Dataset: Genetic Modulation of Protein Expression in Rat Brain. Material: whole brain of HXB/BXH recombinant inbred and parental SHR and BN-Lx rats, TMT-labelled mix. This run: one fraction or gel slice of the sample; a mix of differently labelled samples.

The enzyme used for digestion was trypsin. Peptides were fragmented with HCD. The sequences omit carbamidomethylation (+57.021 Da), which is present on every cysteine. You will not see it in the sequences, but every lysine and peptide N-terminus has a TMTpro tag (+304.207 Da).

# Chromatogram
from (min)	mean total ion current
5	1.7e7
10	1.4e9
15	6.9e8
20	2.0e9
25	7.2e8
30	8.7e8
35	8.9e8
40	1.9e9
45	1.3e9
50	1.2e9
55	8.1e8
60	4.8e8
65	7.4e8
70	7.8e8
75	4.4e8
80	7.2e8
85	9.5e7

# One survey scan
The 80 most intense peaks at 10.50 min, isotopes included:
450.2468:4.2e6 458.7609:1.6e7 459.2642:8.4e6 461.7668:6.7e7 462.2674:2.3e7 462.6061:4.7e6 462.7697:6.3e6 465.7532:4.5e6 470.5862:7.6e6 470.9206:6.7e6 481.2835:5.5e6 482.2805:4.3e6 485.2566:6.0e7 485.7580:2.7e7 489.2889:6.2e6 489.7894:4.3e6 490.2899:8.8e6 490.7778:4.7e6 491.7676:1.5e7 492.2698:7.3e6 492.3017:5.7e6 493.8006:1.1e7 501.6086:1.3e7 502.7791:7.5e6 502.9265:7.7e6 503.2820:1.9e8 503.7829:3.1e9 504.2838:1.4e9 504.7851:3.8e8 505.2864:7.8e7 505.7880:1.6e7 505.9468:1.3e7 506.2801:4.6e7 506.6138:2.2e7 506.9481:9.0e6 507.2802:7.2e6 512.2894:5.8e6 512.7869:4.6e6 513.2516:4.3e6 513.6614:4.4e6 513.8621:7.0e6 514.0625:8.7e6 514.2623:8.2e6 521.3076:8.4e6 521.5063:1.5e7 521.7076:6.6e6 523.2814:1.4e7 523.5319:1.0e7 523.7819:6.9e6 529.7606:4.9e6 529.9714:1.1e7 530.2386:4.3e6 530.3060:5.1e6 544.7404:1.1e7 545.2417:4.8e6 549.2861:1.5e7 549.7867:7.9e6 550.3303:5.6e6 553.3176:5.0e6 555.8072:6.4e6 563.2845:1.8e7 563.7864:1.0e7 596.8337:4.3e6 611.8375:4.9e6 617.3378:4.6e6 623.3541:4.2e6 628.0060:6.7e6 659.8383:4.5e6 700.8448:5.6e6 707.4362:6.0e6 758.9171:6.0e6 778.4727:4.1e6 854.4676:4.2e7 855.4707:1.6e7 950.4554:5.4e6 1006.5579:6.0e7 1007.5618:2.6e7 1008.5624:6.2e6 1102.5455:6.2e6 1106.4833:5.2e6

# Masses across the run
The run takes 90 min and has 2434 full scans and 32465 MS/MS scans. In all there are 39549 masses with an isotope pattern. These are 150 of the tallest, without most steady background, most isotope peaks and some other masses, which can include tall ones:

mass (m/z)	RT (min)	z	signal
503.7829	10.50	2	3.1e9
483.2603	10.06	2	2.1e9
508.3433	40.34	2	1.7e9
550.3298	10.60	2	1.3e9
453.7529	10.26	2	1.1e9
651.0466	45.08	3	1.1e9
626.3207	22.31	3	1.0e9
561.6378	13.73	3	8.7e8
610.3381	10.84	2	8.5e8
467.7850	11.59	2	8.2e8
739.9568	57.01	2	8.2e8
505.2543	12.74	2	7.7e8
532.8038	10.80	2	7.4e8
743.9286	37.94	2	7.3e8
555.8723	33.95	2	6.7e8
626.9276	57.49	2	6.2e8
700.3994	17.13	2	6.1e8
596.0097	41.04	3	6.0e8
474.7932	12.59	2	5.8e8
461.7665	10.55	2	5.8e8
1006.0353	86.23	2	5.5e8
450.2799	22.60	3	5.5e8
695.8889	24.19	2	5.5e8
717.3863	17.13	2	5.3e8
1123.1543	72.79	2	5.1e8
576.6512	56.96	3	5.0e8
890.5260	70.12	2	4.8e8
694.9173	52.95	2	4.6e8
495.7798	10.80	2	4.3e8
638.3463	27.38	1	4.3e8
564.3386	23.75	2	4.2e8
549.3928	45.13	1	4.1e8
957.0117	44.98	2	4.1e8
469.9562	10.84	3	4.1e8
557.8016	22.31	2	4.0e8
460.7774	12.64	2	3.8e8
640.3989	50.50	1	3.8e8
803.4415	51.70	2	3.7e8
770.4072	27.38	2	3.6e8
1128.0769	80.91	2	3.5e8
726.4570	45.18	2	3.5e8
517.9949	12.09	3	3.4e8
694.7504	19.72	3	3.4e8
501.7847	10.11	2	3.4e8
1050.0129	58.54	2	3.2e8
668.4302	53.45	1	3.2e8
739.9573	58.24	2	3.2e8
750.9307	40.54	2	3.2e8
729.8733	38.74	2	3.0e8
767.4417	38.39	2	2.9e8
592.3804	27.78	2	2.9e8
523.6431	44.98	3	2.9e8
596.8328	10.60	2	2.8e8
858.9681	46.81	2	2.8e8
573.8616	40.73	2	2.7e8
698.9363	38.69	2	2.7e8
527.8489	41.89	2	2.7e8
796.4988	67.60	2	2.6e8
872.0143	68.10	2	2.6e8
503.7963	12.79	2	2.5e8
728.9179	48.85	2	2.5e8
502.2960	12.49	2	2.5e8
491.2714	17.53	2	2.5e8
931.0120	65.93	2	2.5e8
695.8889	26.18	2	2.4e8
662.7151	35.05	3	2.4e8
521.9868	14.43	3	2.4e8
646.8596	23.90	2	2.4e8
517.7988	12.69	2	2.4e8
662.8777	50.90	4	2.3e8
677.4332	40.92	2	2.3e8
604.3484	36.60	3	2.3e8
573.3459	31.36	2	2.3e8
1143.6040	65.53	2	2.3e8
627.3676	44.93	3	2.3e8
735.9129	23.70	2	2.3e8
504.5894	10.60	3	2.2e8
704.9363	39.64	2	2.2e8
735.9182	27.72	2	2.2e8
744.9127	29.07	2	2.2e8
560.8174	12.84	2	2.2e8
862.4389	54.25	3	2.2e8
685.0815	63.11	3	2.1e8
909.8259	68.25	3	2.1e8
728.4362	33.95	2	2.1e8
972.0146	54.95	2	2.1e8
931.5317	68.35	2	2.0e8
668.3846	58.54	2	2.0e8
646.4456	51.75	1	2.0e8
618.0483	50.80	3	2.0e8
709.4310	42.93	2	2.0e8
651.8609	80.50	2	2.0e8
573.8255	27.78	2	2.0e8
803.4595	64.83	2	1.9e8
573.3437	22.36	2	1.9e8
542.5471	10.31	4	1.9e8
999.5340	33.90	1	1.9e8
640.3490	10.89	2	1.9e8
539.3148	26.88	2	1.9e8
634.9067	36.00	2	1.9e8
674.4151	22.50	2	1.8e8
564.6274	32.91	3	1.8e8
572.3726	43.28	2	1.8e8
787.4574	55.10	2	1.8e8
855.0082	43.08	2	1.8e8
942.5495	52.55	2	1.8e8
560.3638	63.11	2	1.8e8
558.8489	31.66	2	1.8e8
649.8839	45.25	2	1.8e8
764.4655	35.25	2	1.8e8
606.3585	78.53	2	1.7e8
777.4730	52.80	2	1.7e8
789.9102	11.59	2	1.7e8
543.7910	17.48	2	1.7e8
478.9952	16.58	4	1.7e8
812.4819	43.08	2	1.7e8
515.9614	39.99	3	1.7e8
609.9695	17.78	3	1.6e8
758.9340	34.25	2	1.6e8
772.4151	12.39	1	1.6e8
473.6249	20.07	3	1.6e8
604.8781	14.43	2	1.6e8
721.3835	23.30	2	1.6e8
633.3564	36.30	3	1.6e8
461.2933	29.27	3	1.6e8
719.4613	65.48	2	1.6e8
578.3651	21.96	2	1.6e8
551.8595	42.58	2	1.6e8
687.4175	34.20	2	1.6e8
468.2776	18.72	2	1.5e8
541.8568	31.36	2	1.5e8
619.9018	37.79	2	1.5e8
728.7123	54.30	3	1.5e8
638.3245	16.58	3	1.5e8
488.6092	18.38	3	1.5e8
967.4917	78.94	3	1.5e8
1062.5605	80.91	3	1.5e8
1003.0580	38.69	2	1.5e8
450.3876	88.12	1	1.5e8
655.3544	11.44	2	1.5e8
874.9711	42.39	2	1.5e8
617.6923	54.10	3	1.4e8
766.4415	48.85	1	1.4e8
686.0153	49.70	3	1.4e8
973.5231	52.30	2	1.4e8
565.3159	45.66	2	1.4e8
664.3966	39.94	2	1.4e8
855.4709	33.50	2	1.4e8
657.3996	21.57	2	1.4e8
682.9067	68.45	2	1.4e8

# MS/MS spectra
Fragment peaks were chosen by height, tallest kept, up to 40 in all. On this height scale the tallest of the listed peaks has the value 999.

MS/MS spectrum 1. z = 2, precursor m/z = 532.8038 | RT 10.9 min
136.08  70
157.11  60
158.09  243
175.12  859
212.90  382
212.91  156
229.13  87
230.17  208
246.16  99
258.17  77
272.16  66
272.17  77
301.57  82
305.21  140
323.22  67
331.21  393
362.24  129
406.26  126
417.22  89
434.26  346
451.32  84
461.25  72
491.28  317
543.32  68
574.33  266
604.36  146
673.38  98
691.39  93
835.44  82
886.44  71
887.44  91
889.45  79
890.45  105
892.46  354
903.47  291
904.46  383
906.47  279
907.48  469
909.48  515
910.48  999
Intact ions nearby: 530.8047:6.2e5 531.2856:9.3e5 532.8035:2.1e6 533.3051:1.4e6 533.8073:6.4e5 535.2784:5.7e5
Leading candidate: GELSQAR
Assignment confidence: firm, 99%
Source protein: Peripherin (Prph, P21807)
Annotation: 175.12 = y1, 246.16 = y2, 461.25 = y4, 574.33 = y5, 362.24 = b1, 491.28 = b2, 604.36 = b3, 691.39 = b4, 157.11 = y1-H2O, 158.09 = y1-NH3, 229.13 = y2-NH3, 673.38 = b4-H2O, 305.21 = intact tag

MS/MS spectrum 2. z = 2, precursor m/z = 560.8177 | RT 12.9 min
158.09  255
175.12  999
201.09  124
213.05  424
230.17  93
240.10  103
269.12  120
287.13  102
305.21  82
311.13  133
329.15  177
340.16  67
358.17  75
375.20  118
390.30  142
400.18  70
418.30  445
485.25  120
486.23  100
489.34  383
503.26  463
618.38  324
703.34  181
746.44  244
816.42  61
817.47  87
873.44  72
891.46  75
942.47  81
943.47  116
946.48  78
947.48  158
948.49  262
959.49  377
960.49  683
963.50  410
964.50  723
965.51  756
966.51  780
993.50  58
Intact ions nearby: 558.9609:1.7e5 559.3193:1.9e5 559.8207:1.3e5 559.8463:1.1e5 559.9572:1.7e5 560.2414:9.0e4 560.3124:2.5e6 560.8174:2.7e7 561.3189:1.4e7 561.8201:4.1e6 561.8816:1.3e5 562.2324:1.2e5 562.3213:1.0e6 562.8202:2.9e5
Leading candidate: LAEQAER
Assignment confidence: firm, 99%
Source protein: 14-3-3 protein zeta/delta (Ywhaz, P63102) (or a close relative)
Annotation: 175.12 = y1, 375.20 = y3, 503.26 = y4, 703.34 = y6, 418.30 = b1, 489.34 = b2, 618.38 = b3, 746.44 = b4, 817.47 = b5, 158.09 = y1-NH3, 287.13 = y2-NH3, 358.17 = y3-NH3, 485.25 = y4-H2O, 486.23 = y4-NH3, 390.30 = a1, 311.13 = int AEQ-H2O, 329.15 = int AEQ, 400.18 = int AEQA, 305.21 = intact tag

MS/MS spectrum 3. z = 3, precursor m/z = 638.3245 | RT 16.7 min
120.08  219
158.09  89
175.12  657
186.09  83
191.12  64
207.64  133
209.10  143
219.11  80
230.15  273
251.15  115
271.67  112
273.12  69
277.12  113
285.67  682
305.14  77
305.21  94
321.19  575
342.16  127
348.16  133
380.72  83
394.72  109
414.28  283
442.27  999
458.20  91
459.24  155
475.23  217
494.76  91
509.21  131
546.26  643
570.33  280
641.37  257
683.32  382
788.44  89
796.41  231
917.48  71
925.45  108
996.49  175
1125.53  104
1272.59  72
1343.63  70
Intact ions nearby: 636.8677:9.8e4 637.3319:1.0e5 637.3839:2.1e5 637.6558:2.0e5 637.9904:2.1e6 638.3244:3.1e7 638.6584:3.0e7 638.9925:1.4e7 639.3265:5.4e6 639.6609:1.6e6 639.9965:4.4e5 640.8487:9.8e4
Leading candidate: HQAFEAELHANADR
Assignment confidence: firm, 99%
Source protein: Spectrin alpha chain, non-erythrocytic 1 (Sptan1, P16086)
Annotation: 175.12 = y1, 475.23 = y4, 546.26 = y5, 683.32 = y6, 342.16 = y6++, 796.41 = y7, 925.45 = y8, 996.49 = y9, 1125.53 = y10, 1272.59 = y11, 1343.63 = y12, 442.27 = b1, 570.33 = b2, 285.67 = b2++, 641.37 = b3, 321.19 = b3++, 788.44 = b4, 394.72 = b4++, 917.48 = b5, 459.24 = b5++, 494.76 = b6++, 158.09 = y1-NH3, 273.12 = y2-NH3, 458.20 = y4-NH3, 414.28 = a1, 186.09 = int AN, 191.12 = int AF-CO, 209.10 = int HA, 219.11 = int AF, 251.15 = int LH, 277.12 = int FE, 348.16 = int AFE, 120.08 = immonium F, 305.21 = intact tag

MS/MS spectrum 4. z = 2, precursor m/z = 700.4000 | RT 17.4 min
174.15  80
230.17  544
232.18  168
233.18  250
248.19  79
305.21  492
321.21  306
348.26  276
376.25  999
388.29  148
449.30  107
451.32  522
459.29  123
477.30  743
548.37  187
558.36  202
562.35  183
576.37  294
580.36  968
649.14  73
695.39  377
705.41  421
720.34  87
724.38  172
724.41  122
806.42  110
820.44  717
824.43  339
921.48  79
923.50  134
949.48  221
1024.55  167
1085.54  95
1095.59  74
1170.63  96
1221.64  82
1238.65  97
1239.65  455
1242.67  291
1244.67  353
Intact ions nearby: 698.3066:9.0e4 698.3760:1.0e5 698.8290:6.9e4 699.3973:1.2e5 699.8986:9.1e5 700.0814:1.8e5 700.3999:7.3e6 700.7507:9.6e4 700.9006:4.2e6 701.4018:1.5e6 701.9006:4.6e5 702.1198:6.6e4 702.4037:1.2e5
Leading candidate: ATVEDEK
Assignment confidence: firm, 99%
Source protein: Heat shock cognate 71 kDa protein (Hspa8, P63018)
Annotation: 451.32 = y1, 580.36 = y2, 695.39 = y3, 824.43 = y4, 923.50 = y5, 1024.55 = y6, 376.25 = b1, 477.30 = b2, 576.37 = b3, 705.41 = b4, 820.44 = b5, 949.48 = b6, 562.35 = y2-H2O, 806.42 = y4-H2O, 459.29 = b2-H2O, 558.36 = b3-H2O, 348.26 = a1, 449.30 = a2, 548.37 = a3, 921.48 = a6, 305.21 = intact tag

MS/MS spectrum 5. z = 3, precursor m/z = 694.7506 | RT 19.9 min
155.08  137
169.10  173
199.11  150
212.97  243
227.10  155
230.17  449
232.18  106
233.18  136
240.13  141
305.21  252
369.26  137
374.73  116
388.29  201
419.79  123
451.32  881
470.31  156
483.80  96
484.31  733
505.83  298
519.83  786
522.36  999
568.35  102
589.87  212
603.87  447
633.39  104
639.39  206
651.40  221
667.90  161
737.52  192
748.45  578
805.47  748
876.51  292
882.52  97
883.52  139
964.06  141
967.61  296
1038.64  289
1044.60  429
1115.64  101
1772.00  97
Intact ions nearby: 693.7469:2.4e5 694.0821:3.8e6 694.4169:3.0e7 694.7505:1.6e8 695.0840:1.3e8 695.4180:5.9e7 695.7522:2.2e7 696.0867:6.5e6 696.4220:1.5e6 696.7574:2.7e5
Leading candidate: KTEAPAAGPEAK
Assignment confidence: firm, 99%
Source protein: Brain acid soluble protein 1 (Basp1, Q05175)
Annotation: 451.32 = y1, 522.36 = y2, 651.40 = y3, 748.45 = y4, 374.73 = y4++, 805.47 = y5, 876.51 = y6, 1044.60 = y8, 1115.64 = y9, 737.52 = b1, 369.26 = b1++, 419.79 = b2++, 967.61 = b3, 484.31 = b3++, 1038.64 = b4, 519.83 = b4++, 568.35 = b5++, 603.87 = b6++, 639.39 = b7++, 667.90 = b8++, 633.39 = y3-H2O, 155.08 = int GP, 169.10 = int AP, 199.11 = int PE-CO, 227.10 = int PE, 240.13 = int APA, 305.21 = intact tag

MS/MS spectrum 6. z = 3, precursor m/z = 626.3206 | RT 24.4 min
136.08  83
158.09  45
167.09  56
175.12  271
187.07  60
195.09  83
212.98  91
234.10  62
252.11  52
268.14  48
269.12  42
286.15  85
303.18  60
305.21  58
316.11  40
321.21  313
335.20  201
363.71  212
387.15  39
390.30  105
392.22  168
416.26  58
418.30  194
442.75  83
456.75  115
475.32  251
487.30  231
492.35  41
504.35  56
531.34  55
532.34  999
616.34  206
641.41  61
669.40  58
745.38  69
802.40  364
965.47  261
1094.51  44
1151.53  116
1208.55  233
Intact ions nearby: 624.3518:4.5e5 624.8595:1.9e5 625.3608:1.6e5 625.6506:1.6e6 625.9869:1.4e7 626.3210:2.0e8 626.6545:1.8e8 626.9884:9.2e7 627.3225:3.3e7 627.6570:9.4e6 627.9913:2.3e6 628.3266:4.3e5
Leading candidate: IGGHGGEYGEEALQR
Assignment confidence: firm, 99%
Source protein: Hemoglobin subunit alpha-1/2 (Hba1, P01946) (or a close relative)
Annotation: 175.12 = y1, 303.18 = y2, 416.26 = y3, 487.30 = y4, 616.34 = y5, 745.38 = y6, 802.40 = y7, 965.47 = y8, 1094.51 = y9, 1151.53 = y10, 1208.55 = y11, 418.30 = b1, 475.32 = b2, 532.34 = b3, 669.40 = b4, 335.20 = b4++, 363.71 = b5++, 392.22 = b6++, 456.75 = b7++, 158.09 = y1-NH3, 286.15 = y2-NH3, 390.30 = a1, 504.35 = a3, 641.41 = a4, 167.09 = int GH-CO, 187.07 = int GE, 195.09 = int GH, 252.11 = int GGH, 316.11 = int GEE, 387.15 = int GEEA, 136.08 = immonium Y, 305.21 = intact tag

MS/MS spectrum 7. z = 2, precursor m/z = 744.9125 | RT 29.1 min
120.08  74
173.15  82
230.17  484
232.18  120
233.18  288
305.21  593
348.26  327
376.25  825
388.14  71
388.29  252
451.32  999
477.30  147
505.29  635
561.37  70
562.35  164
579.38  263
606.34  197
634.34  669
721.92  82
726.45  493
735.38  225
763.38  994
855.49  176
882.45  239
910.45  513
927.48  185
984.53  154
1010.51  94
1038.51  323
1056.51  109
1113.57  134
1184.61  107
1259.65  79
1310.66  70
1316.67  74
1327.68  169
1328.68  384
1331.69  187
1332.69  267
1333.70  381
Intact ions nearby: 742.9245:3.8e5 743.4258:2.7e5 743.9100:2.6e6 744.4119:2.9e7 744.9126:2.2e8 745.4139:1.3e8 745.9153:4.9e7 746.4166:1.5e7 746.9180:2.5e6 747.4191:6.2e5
Leading candidate: AEEEFQK
Assignment confidence: firm, 99%
Source protein: Amphiphysin (Amph, O08838) (or a close relative)
Annotation: 451.32 = y1, 579.38 = y2, 726.45 = y3, 855.49 = y4, 984.53 = y5, 1113.57 = y6, 376.25 = b1, 505.29 = b2, 634.34 = b3, 763.38 = b4, 910.45 = b5, 1038.51 = b6, 561.37 = y2-H2O, 562.35 = y2-NH3, 348.26 = a1, 477.30 = a2, 606.34 = a3, 735.38 = a4, 882.45 = a5, 1010.51 = a6, 388.14 = int EEE, 120.08 = immonium F, 305.21 = intact tag

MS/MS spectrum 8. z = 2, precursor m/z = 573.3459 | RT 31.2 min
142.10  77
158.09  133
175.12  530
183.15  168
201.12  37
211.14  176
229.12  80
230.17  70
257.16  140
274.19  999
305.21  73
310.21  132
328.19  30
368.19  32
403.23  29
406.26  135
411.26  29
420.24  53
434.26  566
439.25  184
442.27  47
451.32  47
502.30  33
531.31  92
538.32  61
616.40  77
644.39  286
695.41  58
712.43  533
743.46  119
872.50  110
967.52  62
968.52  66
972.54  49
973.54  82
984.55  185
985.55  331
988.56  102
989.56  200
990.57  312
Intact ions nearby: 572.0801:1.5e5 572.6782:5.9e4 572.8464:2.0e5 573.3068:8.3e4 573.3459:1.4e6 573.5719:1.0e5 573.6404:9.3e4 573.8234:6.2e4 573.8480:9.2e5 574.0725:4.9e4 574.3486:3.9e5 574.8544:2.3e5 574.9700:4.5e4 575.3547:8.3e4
Leading candidate: EPIVEVR
Assignment confidence: firm, 99%
Source protein: Neural cell adhesion molecule 1 (Ncam1, P13596)
Annotation: 175.12 = y1, 274.19 = y2, 403.23 = y3, 502.30 = y4, 712.43 = y6, 434.26 = b1, 531.31 = b2, 644.39 = b3, 743.46 = b4, 872.50 = b5, 158.09 = y1-NH3, 257.16 = y2-NH3, 695.41 = y6-NH3, 406.26 = a1, 616.40 = a3, 183.15 = int PI-CO, 201.12 = int VE-CO, 211.14 = int PI, 229.12 = int VE, 310.21 = int PIV, 328.19 = int VEV, 439.25 = int PIVE, 538.32 = int PIVEV, 305.21 = intact tag

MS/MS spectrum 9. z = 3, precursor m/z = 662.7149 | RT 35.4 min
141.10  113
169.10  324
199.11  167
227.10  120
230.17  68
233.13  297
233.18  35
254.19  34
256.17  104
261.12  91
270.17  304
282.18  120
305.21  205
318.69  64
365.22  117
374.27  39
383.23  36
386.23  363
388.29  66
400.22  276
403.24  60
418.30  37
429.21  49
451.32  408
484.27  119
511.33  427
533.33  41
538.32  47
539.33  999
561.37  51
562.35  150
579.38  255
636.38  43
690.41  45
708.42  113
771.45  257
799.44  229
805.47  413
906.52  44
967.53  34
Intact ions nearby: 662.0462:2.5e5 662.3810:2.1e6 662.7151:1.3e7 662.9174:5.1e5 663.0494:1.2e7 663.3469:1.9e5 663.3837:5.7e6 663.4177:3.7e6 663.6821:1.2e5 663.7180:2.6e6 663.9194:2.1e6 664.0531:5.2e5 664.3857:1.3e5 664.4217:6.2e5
Leading candidate: PHPYPALTPEQK
Assignment confidence: firm, 99%
Source protein: Fructose-bisphosphate aldolase A (Aldoa, P05065)
Annotation: 451.32 = y1, 579.38 = y2, 708.42 = y3, 805.47 = y4, 403.24 = y4++, 906.52 = y5, 539.33 = b2, 270.17 = b2++, 636.38 = b3, 318.69 = b3++, 799.44 = b4, 400.22 = b4++, 967.53 = b6, 484.27 = b6++, 561.37 = y2-H2O, 562.35 = y2-NH3, 690.41 = y3-H2O, 374.27 = a1, 511.33 = a2, 771.45 = a4, 141.10 = int PA-CO, 169.10 = int PA, 199.11 = int TP, 227.10 = int PE, 233.13 = int PY-CO, 261.12 = int PY, 282.18 = int PAL, 383.23 = int PALT, 429.21 = int PYPA, 305.21 = intact tag

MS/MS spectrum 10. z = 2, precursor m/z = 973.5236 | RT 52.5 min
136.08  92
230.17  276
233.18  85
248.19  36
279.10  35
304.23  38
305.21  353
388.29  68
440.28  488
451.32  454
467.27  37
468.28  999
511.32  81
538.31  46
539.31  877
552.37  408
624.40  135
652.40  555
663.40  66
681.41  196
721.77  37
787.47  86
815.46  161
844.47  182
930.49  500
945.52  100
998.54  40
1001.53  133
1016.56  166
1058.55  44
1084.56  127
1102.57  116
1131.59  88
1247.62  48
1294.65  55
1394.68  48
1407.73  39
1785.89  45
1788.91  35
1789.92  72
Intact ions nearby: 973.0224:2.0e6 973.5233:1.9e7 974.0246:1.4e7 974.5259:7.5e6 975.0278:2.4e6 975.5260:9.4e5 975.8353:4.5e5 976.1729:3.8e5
Leading candidate: YALYDATYETK
Assignment confidence: firm, 99%
Source protein: Cofilin-1 (Cfl1, P45592)
Annotation: 451.32 = y1, 552.37 = y2, 681.41 = y3, 844.47 = y4, 945.52 = y5, 1016.56 = y6, 1131.59 = y7, 1294.65 = y8, 1407.73 = y9, 468.28 = b1, 539.31 = b2, 652.40 = b3, 815.46 = b4, 930.49 = b5, 1001.53 = b6, 1102.57 = b7, 1394.68 = b9, 663.40 = y3-H2O, 998.54 = y6-H2O, 1084.56 = b7-H2O, 1247.62 = b8-H2O, 440.28 = a1, 511.32 = a2, 624.40 = a3, 787.47 = a4, 279.10 = int YD, 136.08 = immonium Y, 305.21 = intact tag

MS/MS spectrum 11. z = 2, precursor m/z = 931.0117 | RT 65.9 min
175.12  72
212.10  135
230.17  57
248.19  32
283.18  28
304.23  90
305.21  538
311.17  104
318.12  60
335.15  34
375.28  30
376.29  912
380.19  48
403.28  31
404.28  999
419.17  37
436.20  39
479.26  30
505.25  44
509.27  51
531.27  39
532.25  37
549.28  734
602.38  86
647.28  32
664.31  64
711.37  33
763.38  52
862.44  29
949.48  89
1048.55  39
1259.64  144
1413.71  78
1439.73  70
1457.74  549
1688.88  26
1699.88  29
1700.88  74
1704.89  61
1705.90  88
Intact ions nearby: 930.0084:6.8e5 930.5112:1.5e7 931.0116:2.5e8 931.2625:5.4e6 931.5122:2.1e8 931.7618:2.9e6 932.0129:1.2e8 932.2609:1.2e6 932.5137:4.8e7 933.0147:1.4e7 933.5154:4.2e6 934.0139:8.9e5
Leading candidate: VPTPNVSVVDLTCR
Assignment confidence: firm, 99%
Source protein: Glyceraldehyde-3-phosphate dehydrogenase (Gapdh, P04797) (or a close relative)
Annotation: 175.12 = y1, 335.15 = y2, 436.20 = y3, 549.28 = y4, 664.31 = y5, 763.38 = y6, 862.44 = y7, 949.48 = y8, 1048.55 = y9, 1259.64 = y11, 1457.74 = y13, 404.28 = b1, 602.38 = b3, 318.12 = y2-NH3, 419.17 = y3-NH3, 531.27 = y4-H2O, 532.25 = y4-NH3, 647.28 = y5-NH3, 1439.73 = y13-H2O, 376.29 = a1, 212.10 = int PN, 311.17 = int PNV, 509.27 = int PTPNV, 305.21 = intact tag

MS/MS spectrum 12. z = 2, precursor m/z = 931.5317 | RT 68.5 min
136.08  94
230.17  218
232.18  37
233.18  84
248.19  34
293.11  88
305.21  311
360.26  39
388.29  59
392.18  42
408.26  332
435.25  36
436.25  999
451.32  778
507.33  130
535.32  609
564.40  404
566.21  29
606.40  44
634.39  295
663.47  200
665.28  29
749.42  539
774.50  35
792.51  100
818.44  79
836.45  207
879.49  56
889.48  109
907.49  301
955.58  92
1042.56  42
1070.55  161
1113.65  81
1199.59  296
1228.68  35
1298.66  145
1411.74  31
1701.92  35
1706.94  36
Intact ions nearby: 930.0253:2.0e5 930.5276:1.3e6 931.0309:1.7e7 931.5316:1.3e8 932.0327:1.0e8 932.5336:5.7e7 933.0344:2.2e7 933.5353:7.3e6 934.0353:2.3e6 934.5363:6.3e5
Leading candidate: MVVDSAYEVIK
Assignment confidence: firm, 99%
Source protein: L-lactate dehydrogenase B chain (Ldhb, P42123)
Annotation: 451.32 = y1, 564.40 = y2, 663.47 = y3, 792.51 = y4, 955.58 = y5, 1113.65 = y7, 1228.68 = y8, 436.25 = b1, 535.32 = b2, 634.39 = b3, 749.42 = b4, 836.45 = b5, 907.49 = b6, 1070.55 = b7, 1199.59 = b8, 1298.66 = b9, 1411.74 = b10, 774.50 = y4-H2O, 818.44 = b5-H2O, 889.48 = b6-H2O, 408.26 = a1, 507.33 = a2, 606.40 = a3, 879.49 = a6, 1042.56 = a7, 293.11 = int YE, 392.18 = int YEV, 136.08 = immonium Y, 305.21 = intact tag

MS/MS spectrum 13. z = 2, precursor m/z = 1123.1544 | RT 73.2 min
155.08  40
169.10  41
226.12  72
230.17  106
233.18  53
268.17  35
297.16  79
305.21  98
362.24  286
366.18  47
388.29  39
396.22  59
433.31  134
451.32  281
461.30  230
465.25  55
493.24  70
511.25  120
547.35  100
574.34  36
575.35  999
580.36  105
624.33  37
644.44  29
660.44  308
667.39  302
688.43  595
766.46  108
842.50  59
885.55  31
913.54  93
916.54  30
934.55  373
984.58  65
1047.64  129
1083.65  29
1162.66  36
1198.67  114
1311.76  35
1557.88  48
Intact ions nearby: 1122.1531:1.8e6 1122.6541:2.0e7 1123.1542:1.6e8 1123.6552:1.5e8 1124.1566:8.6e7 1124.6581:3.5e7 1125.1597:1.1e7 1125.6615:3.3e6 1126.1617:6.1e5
Leading candidate: GVNLPGAAVDLPAVSEK
Assignment confidence: firm, 99%
Source protein: Pyruvate kinase PKM (Pkm, P11980)
Annotation: 451.32 = y1, 580.36 = y2, 667.39 = y3, 766.46 = y4, 934.55 = y6, 1047.64 = y7, 1162.66 = y8, 1557.88 = y13, 362.24 = b1, 461.30 = b2, 575.35 = b3, 688.43 = b4, 842.50 = b6, 913.54 = b7, 984.58 = b8, 1083.65 = b9, 1198.67 = b10, 1311.76 = b11, 916.54 = y6-H2O, 433.31 = a2, 547.35 = a3, 660.44 = a4, 885.55 = a7, 155.08 = int PG, 169.10 = int PA, 226.12 = int PGA, 268.17 = int LPG, 297.16 = int PGAA, 396.22 = int PGAAV, 511.25 = int PGAAVD, 305.21 = intact tag

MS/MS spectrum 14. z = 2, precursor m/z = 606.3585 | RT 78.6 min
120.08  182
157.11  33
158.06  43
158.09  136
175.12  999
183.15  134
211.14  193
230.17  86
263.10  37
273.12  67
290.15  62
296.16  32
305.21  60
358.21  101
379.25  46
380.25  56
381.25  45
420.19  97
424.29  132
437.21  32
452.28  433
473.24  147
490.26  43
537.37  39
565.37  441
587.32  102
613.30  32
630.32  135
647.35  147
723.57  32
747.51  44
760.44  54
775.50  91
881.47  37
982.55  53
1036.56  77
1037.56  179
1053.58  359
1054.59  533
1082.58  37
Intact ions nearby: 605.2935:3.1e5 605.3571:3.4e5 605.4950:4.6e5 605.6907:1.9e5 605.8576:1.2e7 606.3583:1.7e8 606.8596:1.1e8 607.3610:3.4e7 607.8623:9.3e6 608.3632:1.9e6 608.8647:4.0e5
Leading candidate: FLPLFDR
Assignment confidence: firm, 99%
Source protein: 10 kDa heat shock protein, mitochondrial (Hspe1, P26772)
Annotation: 175.12 = y1, 290.15 = y2, 437.21 = y3, 647.35 = y5, 760.44 = y6, 452.28 = b1, 565.37 = b2, 775.50 = b4, 157.11 = y1-H2O, 158.09 = y1-NH3, 273.12 = y2-NH3, 420.19 = y3-NH3, 630.32 = y5-NH3, 424.29 = a1, 537.37 = a2, 747.51 = a4, 183.15 = int LP-CO, 211.14 = int LP, 263.10 = int FD, 358.21 = int PLF, 473.24 = int PLFD, 120.08 = immonium F, 305.21 = intact tag

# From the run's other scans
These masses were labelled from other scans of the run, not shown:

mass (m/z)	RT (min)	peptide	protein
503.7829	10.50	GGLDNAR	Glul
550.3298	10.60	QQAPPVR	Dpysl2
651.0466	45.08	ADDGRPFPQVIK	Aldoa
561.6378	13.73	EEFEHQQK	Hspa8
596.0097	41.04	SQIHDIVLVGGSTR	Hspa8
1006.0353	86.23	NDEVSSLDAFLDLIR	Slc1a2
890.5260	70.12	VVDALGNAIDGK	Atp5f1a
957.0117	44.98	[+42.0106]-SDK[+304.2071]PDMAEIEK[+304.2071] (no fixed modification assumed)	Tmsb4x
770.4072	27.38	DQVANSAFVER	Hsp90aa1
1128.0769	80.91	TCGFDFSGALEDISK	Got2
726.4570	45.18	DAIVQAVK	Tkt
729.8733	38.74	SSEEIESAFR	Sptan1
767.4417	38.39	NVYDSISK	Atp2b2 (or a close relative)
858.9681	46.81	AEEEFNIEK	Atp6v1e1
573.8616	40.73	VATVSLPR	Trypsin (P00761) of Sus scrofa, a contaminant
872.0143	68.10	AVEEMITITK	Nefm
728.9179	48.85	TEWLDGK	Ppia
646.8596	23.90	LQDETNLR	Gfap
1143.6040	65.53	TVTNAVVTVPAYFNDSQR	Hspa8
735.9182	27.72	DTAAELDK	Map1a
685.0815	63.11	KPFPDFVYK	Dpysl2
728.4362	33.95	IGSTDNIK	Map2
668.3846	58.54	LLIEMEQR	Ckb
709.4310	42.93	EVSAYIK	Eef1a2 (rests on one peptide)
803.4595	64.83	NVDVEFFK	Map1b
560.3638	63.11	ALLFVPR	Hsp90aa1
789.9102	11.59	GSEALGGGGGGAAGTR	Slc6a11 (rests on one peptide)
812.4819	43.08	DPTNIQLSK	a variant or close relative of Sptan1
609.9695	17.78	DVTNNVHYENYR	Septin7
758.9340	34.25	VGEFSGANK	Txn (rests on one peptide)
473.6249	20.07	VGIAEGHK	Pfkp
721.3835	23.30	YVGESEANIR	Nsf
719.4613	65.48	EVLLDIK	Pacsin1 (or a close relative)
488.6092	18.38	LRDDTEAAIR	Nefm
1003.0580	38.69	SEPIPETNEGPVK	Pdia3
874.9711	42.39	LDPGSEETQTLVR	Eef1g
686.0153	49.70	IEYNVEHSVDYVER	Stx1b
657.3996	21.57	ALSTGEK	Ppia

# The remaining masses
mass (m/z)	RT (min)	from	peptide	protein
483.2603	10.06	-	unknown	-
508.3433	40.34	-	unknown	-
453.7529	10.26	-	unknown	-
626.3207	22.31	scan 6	IGGHGGEYGEEALQR	Hba1 (or a close relative)
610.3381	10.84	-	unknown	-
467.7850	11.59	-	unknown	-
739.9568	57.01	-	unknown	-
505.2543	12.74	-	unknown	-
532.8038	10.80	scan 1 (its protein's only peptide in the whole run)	GELSQAR	Prph (rests on one peptide)
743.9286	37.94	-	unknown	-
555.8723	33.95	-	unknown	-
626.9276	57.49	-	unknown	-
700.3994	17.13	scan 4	ATVEDEK	Hspa8
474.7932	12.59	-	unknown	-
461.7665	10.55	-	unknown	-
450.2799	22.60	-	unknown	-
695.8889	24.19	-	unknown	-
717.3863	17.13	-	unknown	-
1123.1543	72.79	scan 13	GVNLPGAAVDLPAVSEK	Pkm
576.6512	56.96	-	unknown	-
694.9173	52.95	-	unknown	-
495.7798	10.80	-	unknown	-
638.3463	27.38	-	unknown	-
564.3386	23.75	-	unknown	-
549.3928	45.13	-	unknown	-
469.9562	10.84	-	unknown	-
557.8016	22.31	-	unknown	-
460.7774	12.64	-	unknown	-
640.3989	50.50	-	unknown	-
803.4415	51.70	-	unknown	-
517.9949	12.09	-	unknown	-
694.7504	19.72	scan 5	KTEAPAAGPEAK	Basp1
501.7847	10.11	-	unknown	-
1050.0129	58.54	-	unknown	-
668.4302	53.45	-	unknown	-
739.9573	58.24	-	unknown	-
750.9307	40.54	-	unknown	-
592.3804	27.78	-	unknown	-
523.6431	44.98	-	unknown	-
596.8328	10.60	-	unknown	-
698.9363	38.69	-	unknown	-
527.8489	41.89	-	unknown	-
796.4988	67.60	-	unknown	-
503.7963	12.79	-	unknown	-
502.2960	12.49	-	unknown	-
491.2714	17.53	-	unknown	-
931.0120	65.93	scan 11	VPTPNVSVVDLTCR	Gapdh (or a close relative)
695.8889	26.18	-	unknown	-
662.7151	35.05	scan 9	PHPYPALTPEQK	Aldoa
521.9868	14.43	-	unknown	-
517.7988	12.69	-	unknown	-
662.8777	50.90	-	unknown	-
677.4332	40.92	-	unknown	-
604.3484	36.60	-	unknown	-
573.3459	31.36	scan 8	EPIVEVR	Ncam1
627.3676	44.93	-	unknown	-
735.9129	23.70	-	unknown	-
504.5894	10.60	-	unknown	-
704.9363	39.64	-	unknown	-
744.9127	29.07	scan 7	AEEEFQK	Amph (or a close relative)
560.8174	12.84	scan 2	LAEQAER	Ywhaz (or a close relative)
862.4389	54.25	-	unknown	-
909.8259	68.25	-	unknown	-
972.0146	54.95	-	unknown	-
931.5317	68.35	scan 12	MVVDSAYEVIK	Ldhb
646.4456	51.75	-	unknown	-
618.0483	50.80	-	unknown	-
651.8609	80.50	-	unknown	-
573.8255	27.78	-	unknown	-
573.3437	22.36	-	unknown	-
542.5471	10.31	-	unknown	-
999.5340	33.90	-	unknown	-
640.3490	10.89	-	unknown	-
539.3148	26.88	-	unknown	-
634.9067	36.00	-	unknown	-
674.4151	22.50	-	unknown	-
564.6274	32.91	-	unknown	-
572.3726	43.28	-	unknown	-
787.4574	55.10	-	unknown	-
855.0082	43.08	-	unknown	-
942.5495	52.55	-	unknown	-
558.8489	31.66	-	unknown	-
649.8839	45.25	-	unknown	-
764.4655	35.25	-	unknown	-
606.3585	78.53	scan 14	FLPLFDR	Hspe1
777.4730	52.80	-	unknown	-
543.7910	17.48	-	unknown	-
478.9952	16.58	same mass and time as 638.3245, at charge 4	HQAFEAELHANADR	Sptan1
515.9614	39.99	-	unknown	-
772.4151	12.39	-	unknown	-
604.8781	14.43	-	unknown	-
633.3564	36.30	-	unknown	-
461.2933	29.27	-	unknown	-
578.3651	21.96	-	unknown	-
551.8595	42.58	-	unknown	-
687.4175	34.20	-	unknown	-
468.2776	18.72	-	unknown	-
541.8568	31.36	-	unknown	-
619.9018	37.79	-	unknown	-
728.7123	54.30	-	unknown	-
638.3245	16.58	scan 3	HQAFEAELHANADR	Sptan1
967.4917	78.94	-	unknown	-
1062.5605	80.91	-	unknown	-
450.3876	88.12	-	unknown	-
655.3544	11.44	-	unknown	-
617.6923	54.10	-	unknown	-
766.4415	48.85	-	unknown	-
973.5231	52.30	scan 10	YALYDATYETK	Cfl1
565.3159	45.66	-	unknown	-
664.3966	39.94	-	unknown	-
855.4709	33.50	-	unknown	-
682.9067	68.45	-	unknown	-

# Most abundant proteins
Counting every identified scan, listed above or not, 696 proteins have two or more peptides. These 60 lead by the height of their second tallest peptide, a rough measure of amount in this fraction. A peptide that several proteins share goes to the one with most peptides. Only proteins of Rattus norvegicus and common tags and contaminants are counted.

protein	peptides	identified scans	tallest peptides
Heat shock cognate 71 kDa protein (Hspa8, P63018)	7	36	8.7e8 6.1e8 6.0e8
Pyruvate kinase PKM (Pkm, P11980)	8	21	6.5e8 5.1e8 2.5e6
Fructose-bisphosphate aldolase A (Aldoa, P05065)	8	41	1.1e9 2.4e8 1.2e7
Dihydropyrimidinase-related protein 2 (Dpysl2, P47942)	4	12	1.3e9 2.1e8 1.3e8
Glyceraldehyde-3-phosphate dehydrogenase (Gapdh, P04797)	4	42	2.5e8 2.0e8 6.4e7
Heat shock protein HSP 90-alpha (Hsp90aa1, P82995)	5	19	3.6e8 1.8e8 1.3e8
Spectrin alpha chain, non-erythrocytic 1 (Sptan1, P16086)	24	70	3.0e8 1.7e8 1.5e8
Neurofilament medium polypeptide (Nefm, P12839)	8	31	2.6e8 1.5e8 7.8e7
14-3-3 protein zeta/delta (Ywhaz, P63102)	6	14	2.2e8 1.5e8 1.0e7
Peptidyl-prolyl cis-trans isomerase A (Ppia, P10111)	3	8	2.5e8 1.4e8 1.1e6
Protein disulfide-isomerase A3 (Pdia3, P11598)	2	8	1.5e8 1.4e8
Syntaxin-1B (Stx1b, P61265)	4	18	1.4e8 1.3e8 7.8e6
ATP-dependent 6-phosphofructokinase, platelet type (Pfkp, P47860)	6	19	1.6e8 1.2e8 8.0e6
Microtubule-associated protein 1B (Map1b, P15205)	4	10	1.9e8 9.3e7 7.6e6
Aconitate hydratase, mitochondrial (Aco2, Q9ER34)	4	8	1.2e8 9.3e7 8.5e6
Aspartate aminotransferase, mitochondrial (Got2, P00507)	4	7	3.5e8 8.2e7 1.4e7
Microtubule-associated protein 2 (Map2, P15146)	12	27	2.1e8 7.1e7 3.6e7
Creatine kinase B-type (Ckb, P07335)	5	17	2.0e8 6.8e7 2.7e7
Synapsin-1 (Syn1, P09951)	4	15	1.1e8 6.4e7 4.2e6
Clathrin heavy chain 1 (Cltc, P11442)	6	11	7.0e7 5.9e7 1.2e7
Mitochondrial import receptor subunit TOM70 (Tomm70, Q75Q39)	2	4	1.3e8 5.8e7
inorganic diphosphatase (Ppa1, Q499R7)	3	7	7.9e7 5.6e7 1.4e7
Spectrin beta chain (Sptbn1, A6JQC5)	13	27	5.7e7 5.3e7 5.1e7
Endoplasmin (Hsp90b1, Q66HD0)	7	9	1.1e8 5.0e7 2.2e6
Calcium/calmodulin-dependent protein kinase type II subunit beta (Camk2b, P08413)	4	9	6.7e7 5.0e7 8.7e6
Dynamin-1 (Dnm1, P21575)	7	11	3.4e8 4.9e7 4.7e7
Plasma membrane calcium-transporting ATPase 2 (Atp2b2, P11506)	9	19	2.9e8 4.6e7 1.5e7
Myosin-10 (Myh10, Q9JLT0)	6	14	1.3e8 4.4e7 4.4e7
Calnexin (Canx, P35565)	4	9	5.6e7 4.4e7 3.2e7
AP-2 complex subunit alpha-2 (Ap2a2, P18484)	3	8	8.9e7 4.1e7 2.1e6
Microtubule-associated protein 1A (Map1a, P34926)	10	18	2.2e8 4.0e7 1.2e7
Unconventional myosin-Va (Myo5a, Q9QYF3)	5	8	7.0e7 3.8e7 7.5e6
Dynamin-1-like protein (Dnm1l, O35303)	5	9	9.6e7 3.6e7 1.9e6
Large ribosomal subunit protein eL6 (Rpl6, P21533)	3	9	4.2e7 3.6e7 2.3e7
Fructose-bisphosphate aldolase C (Aldoc, P09117)	4	14	8.0e7 3.5e7 1.5e7
Apolipoprotein A-I (Apoa1, P04639)	3	7	7.0e7 3.3e7 6.1e6
Cytoplasmic dynein 1 heavy chain 1 (Dync1h1, P38650)	14	22	3.4e7 3.1e7 2.2e7
Nucleolin (Ncl, P13383)	3	9	8.5e7 3.0e7 4.4e6
V-type proton ATPase subunit E 1 (Atp6v1e1, Q6PCU2)	4	28	2.8e8 2.8e7 6.3e6
Transitional endoplasmic reticulum ATPase (Vcp, P46462)	3	9	5.1e7 2.8e7 1.4e7
T-complex protein 1 subunit epsilon (Cct5, Q68FQ0)	3	12	2.7e7 2.7e7 1.9e7
Pyruvate carboxylase, mitochondrial (Pc, P52873)	3	9	8.8e7 2.6e7 3.5e6
Microtubule-associated protein RP/EB family member 3 (Mapre3, Q5XIT1)	2	4	1.1e8 2.5e7
2-oxoglutarate dehydrogenase complex component E1 (Ogdh, Q5XI78)	2	4	3.3e7 2.5e7
Spectrin beta chain, non-erythrocytic 2 (Sptbn2, Q9QWN8)	8	15	5.4e7 2.4e7 1.4e7
Septin-4 (Septin4, A0A096MJN4)	4	11	5.3e7 2.4e7 9.1e6
Excitatory amino acid transporter 2 (Slc1a2, P31596)	3	9	5.5e8 2.4e7 4.3e6
Cullin-associated NEDD8-dissociated protein 1 (Cand1, P97536)	4	7	3.4e7 2.4e7 1.1e7
Neural cell adhesion molecule 1 (Ncam1, P13596)	5	22	2.3e8 2.3e7 1.6e7
Hexokinase-1 (Hk1, P05708)	6	12	3.3e7 2.3e7 4.3e6
Ankyrin 2 (Ank2, A0A0G2KAS9)	11	24	1.1e8 2.2e7 1.3e7
Elongation factor 1-gamma (Eef1g, Q68FR6)	3	7	1.5e8 2.1e7 7.9e6
Gelsolin (Gsn, Q68FP1)	2	7	3.3e7 2.1e7
Heterogeneous nuclear ribonucleoprotein M (Hnrnpm, Q62826)	5	10	2.8e7 2.0e7 4.9e6
Glial fibrillary acidic protein (Gfap, P47819)	5	17	2.4e8 1.9e7 2.5e6
Syntaxin-binding protein 1 (Stxbp1, P61765)	6	12	2.3e7 1.9e7 1.9e6
Endophilin-A1 (Sh3gl2, O35179)	3	12	2.3e7 1.9e7 2.7e6
10 kDa heat shock protein, mitochondrial (Hspe1, P26772)	3	9	1.7e8 1.9e7 8.7e5
Phytanoyl-CoA hydroxylase-interacting protein (Phyhip, Q568Z9)	2	2	2.6e7 1.9e7
Tubulin beta-5 chain (Tubb5, P69897) (or a close relative)	12	35	1.1e8 1.8e7 1.5e7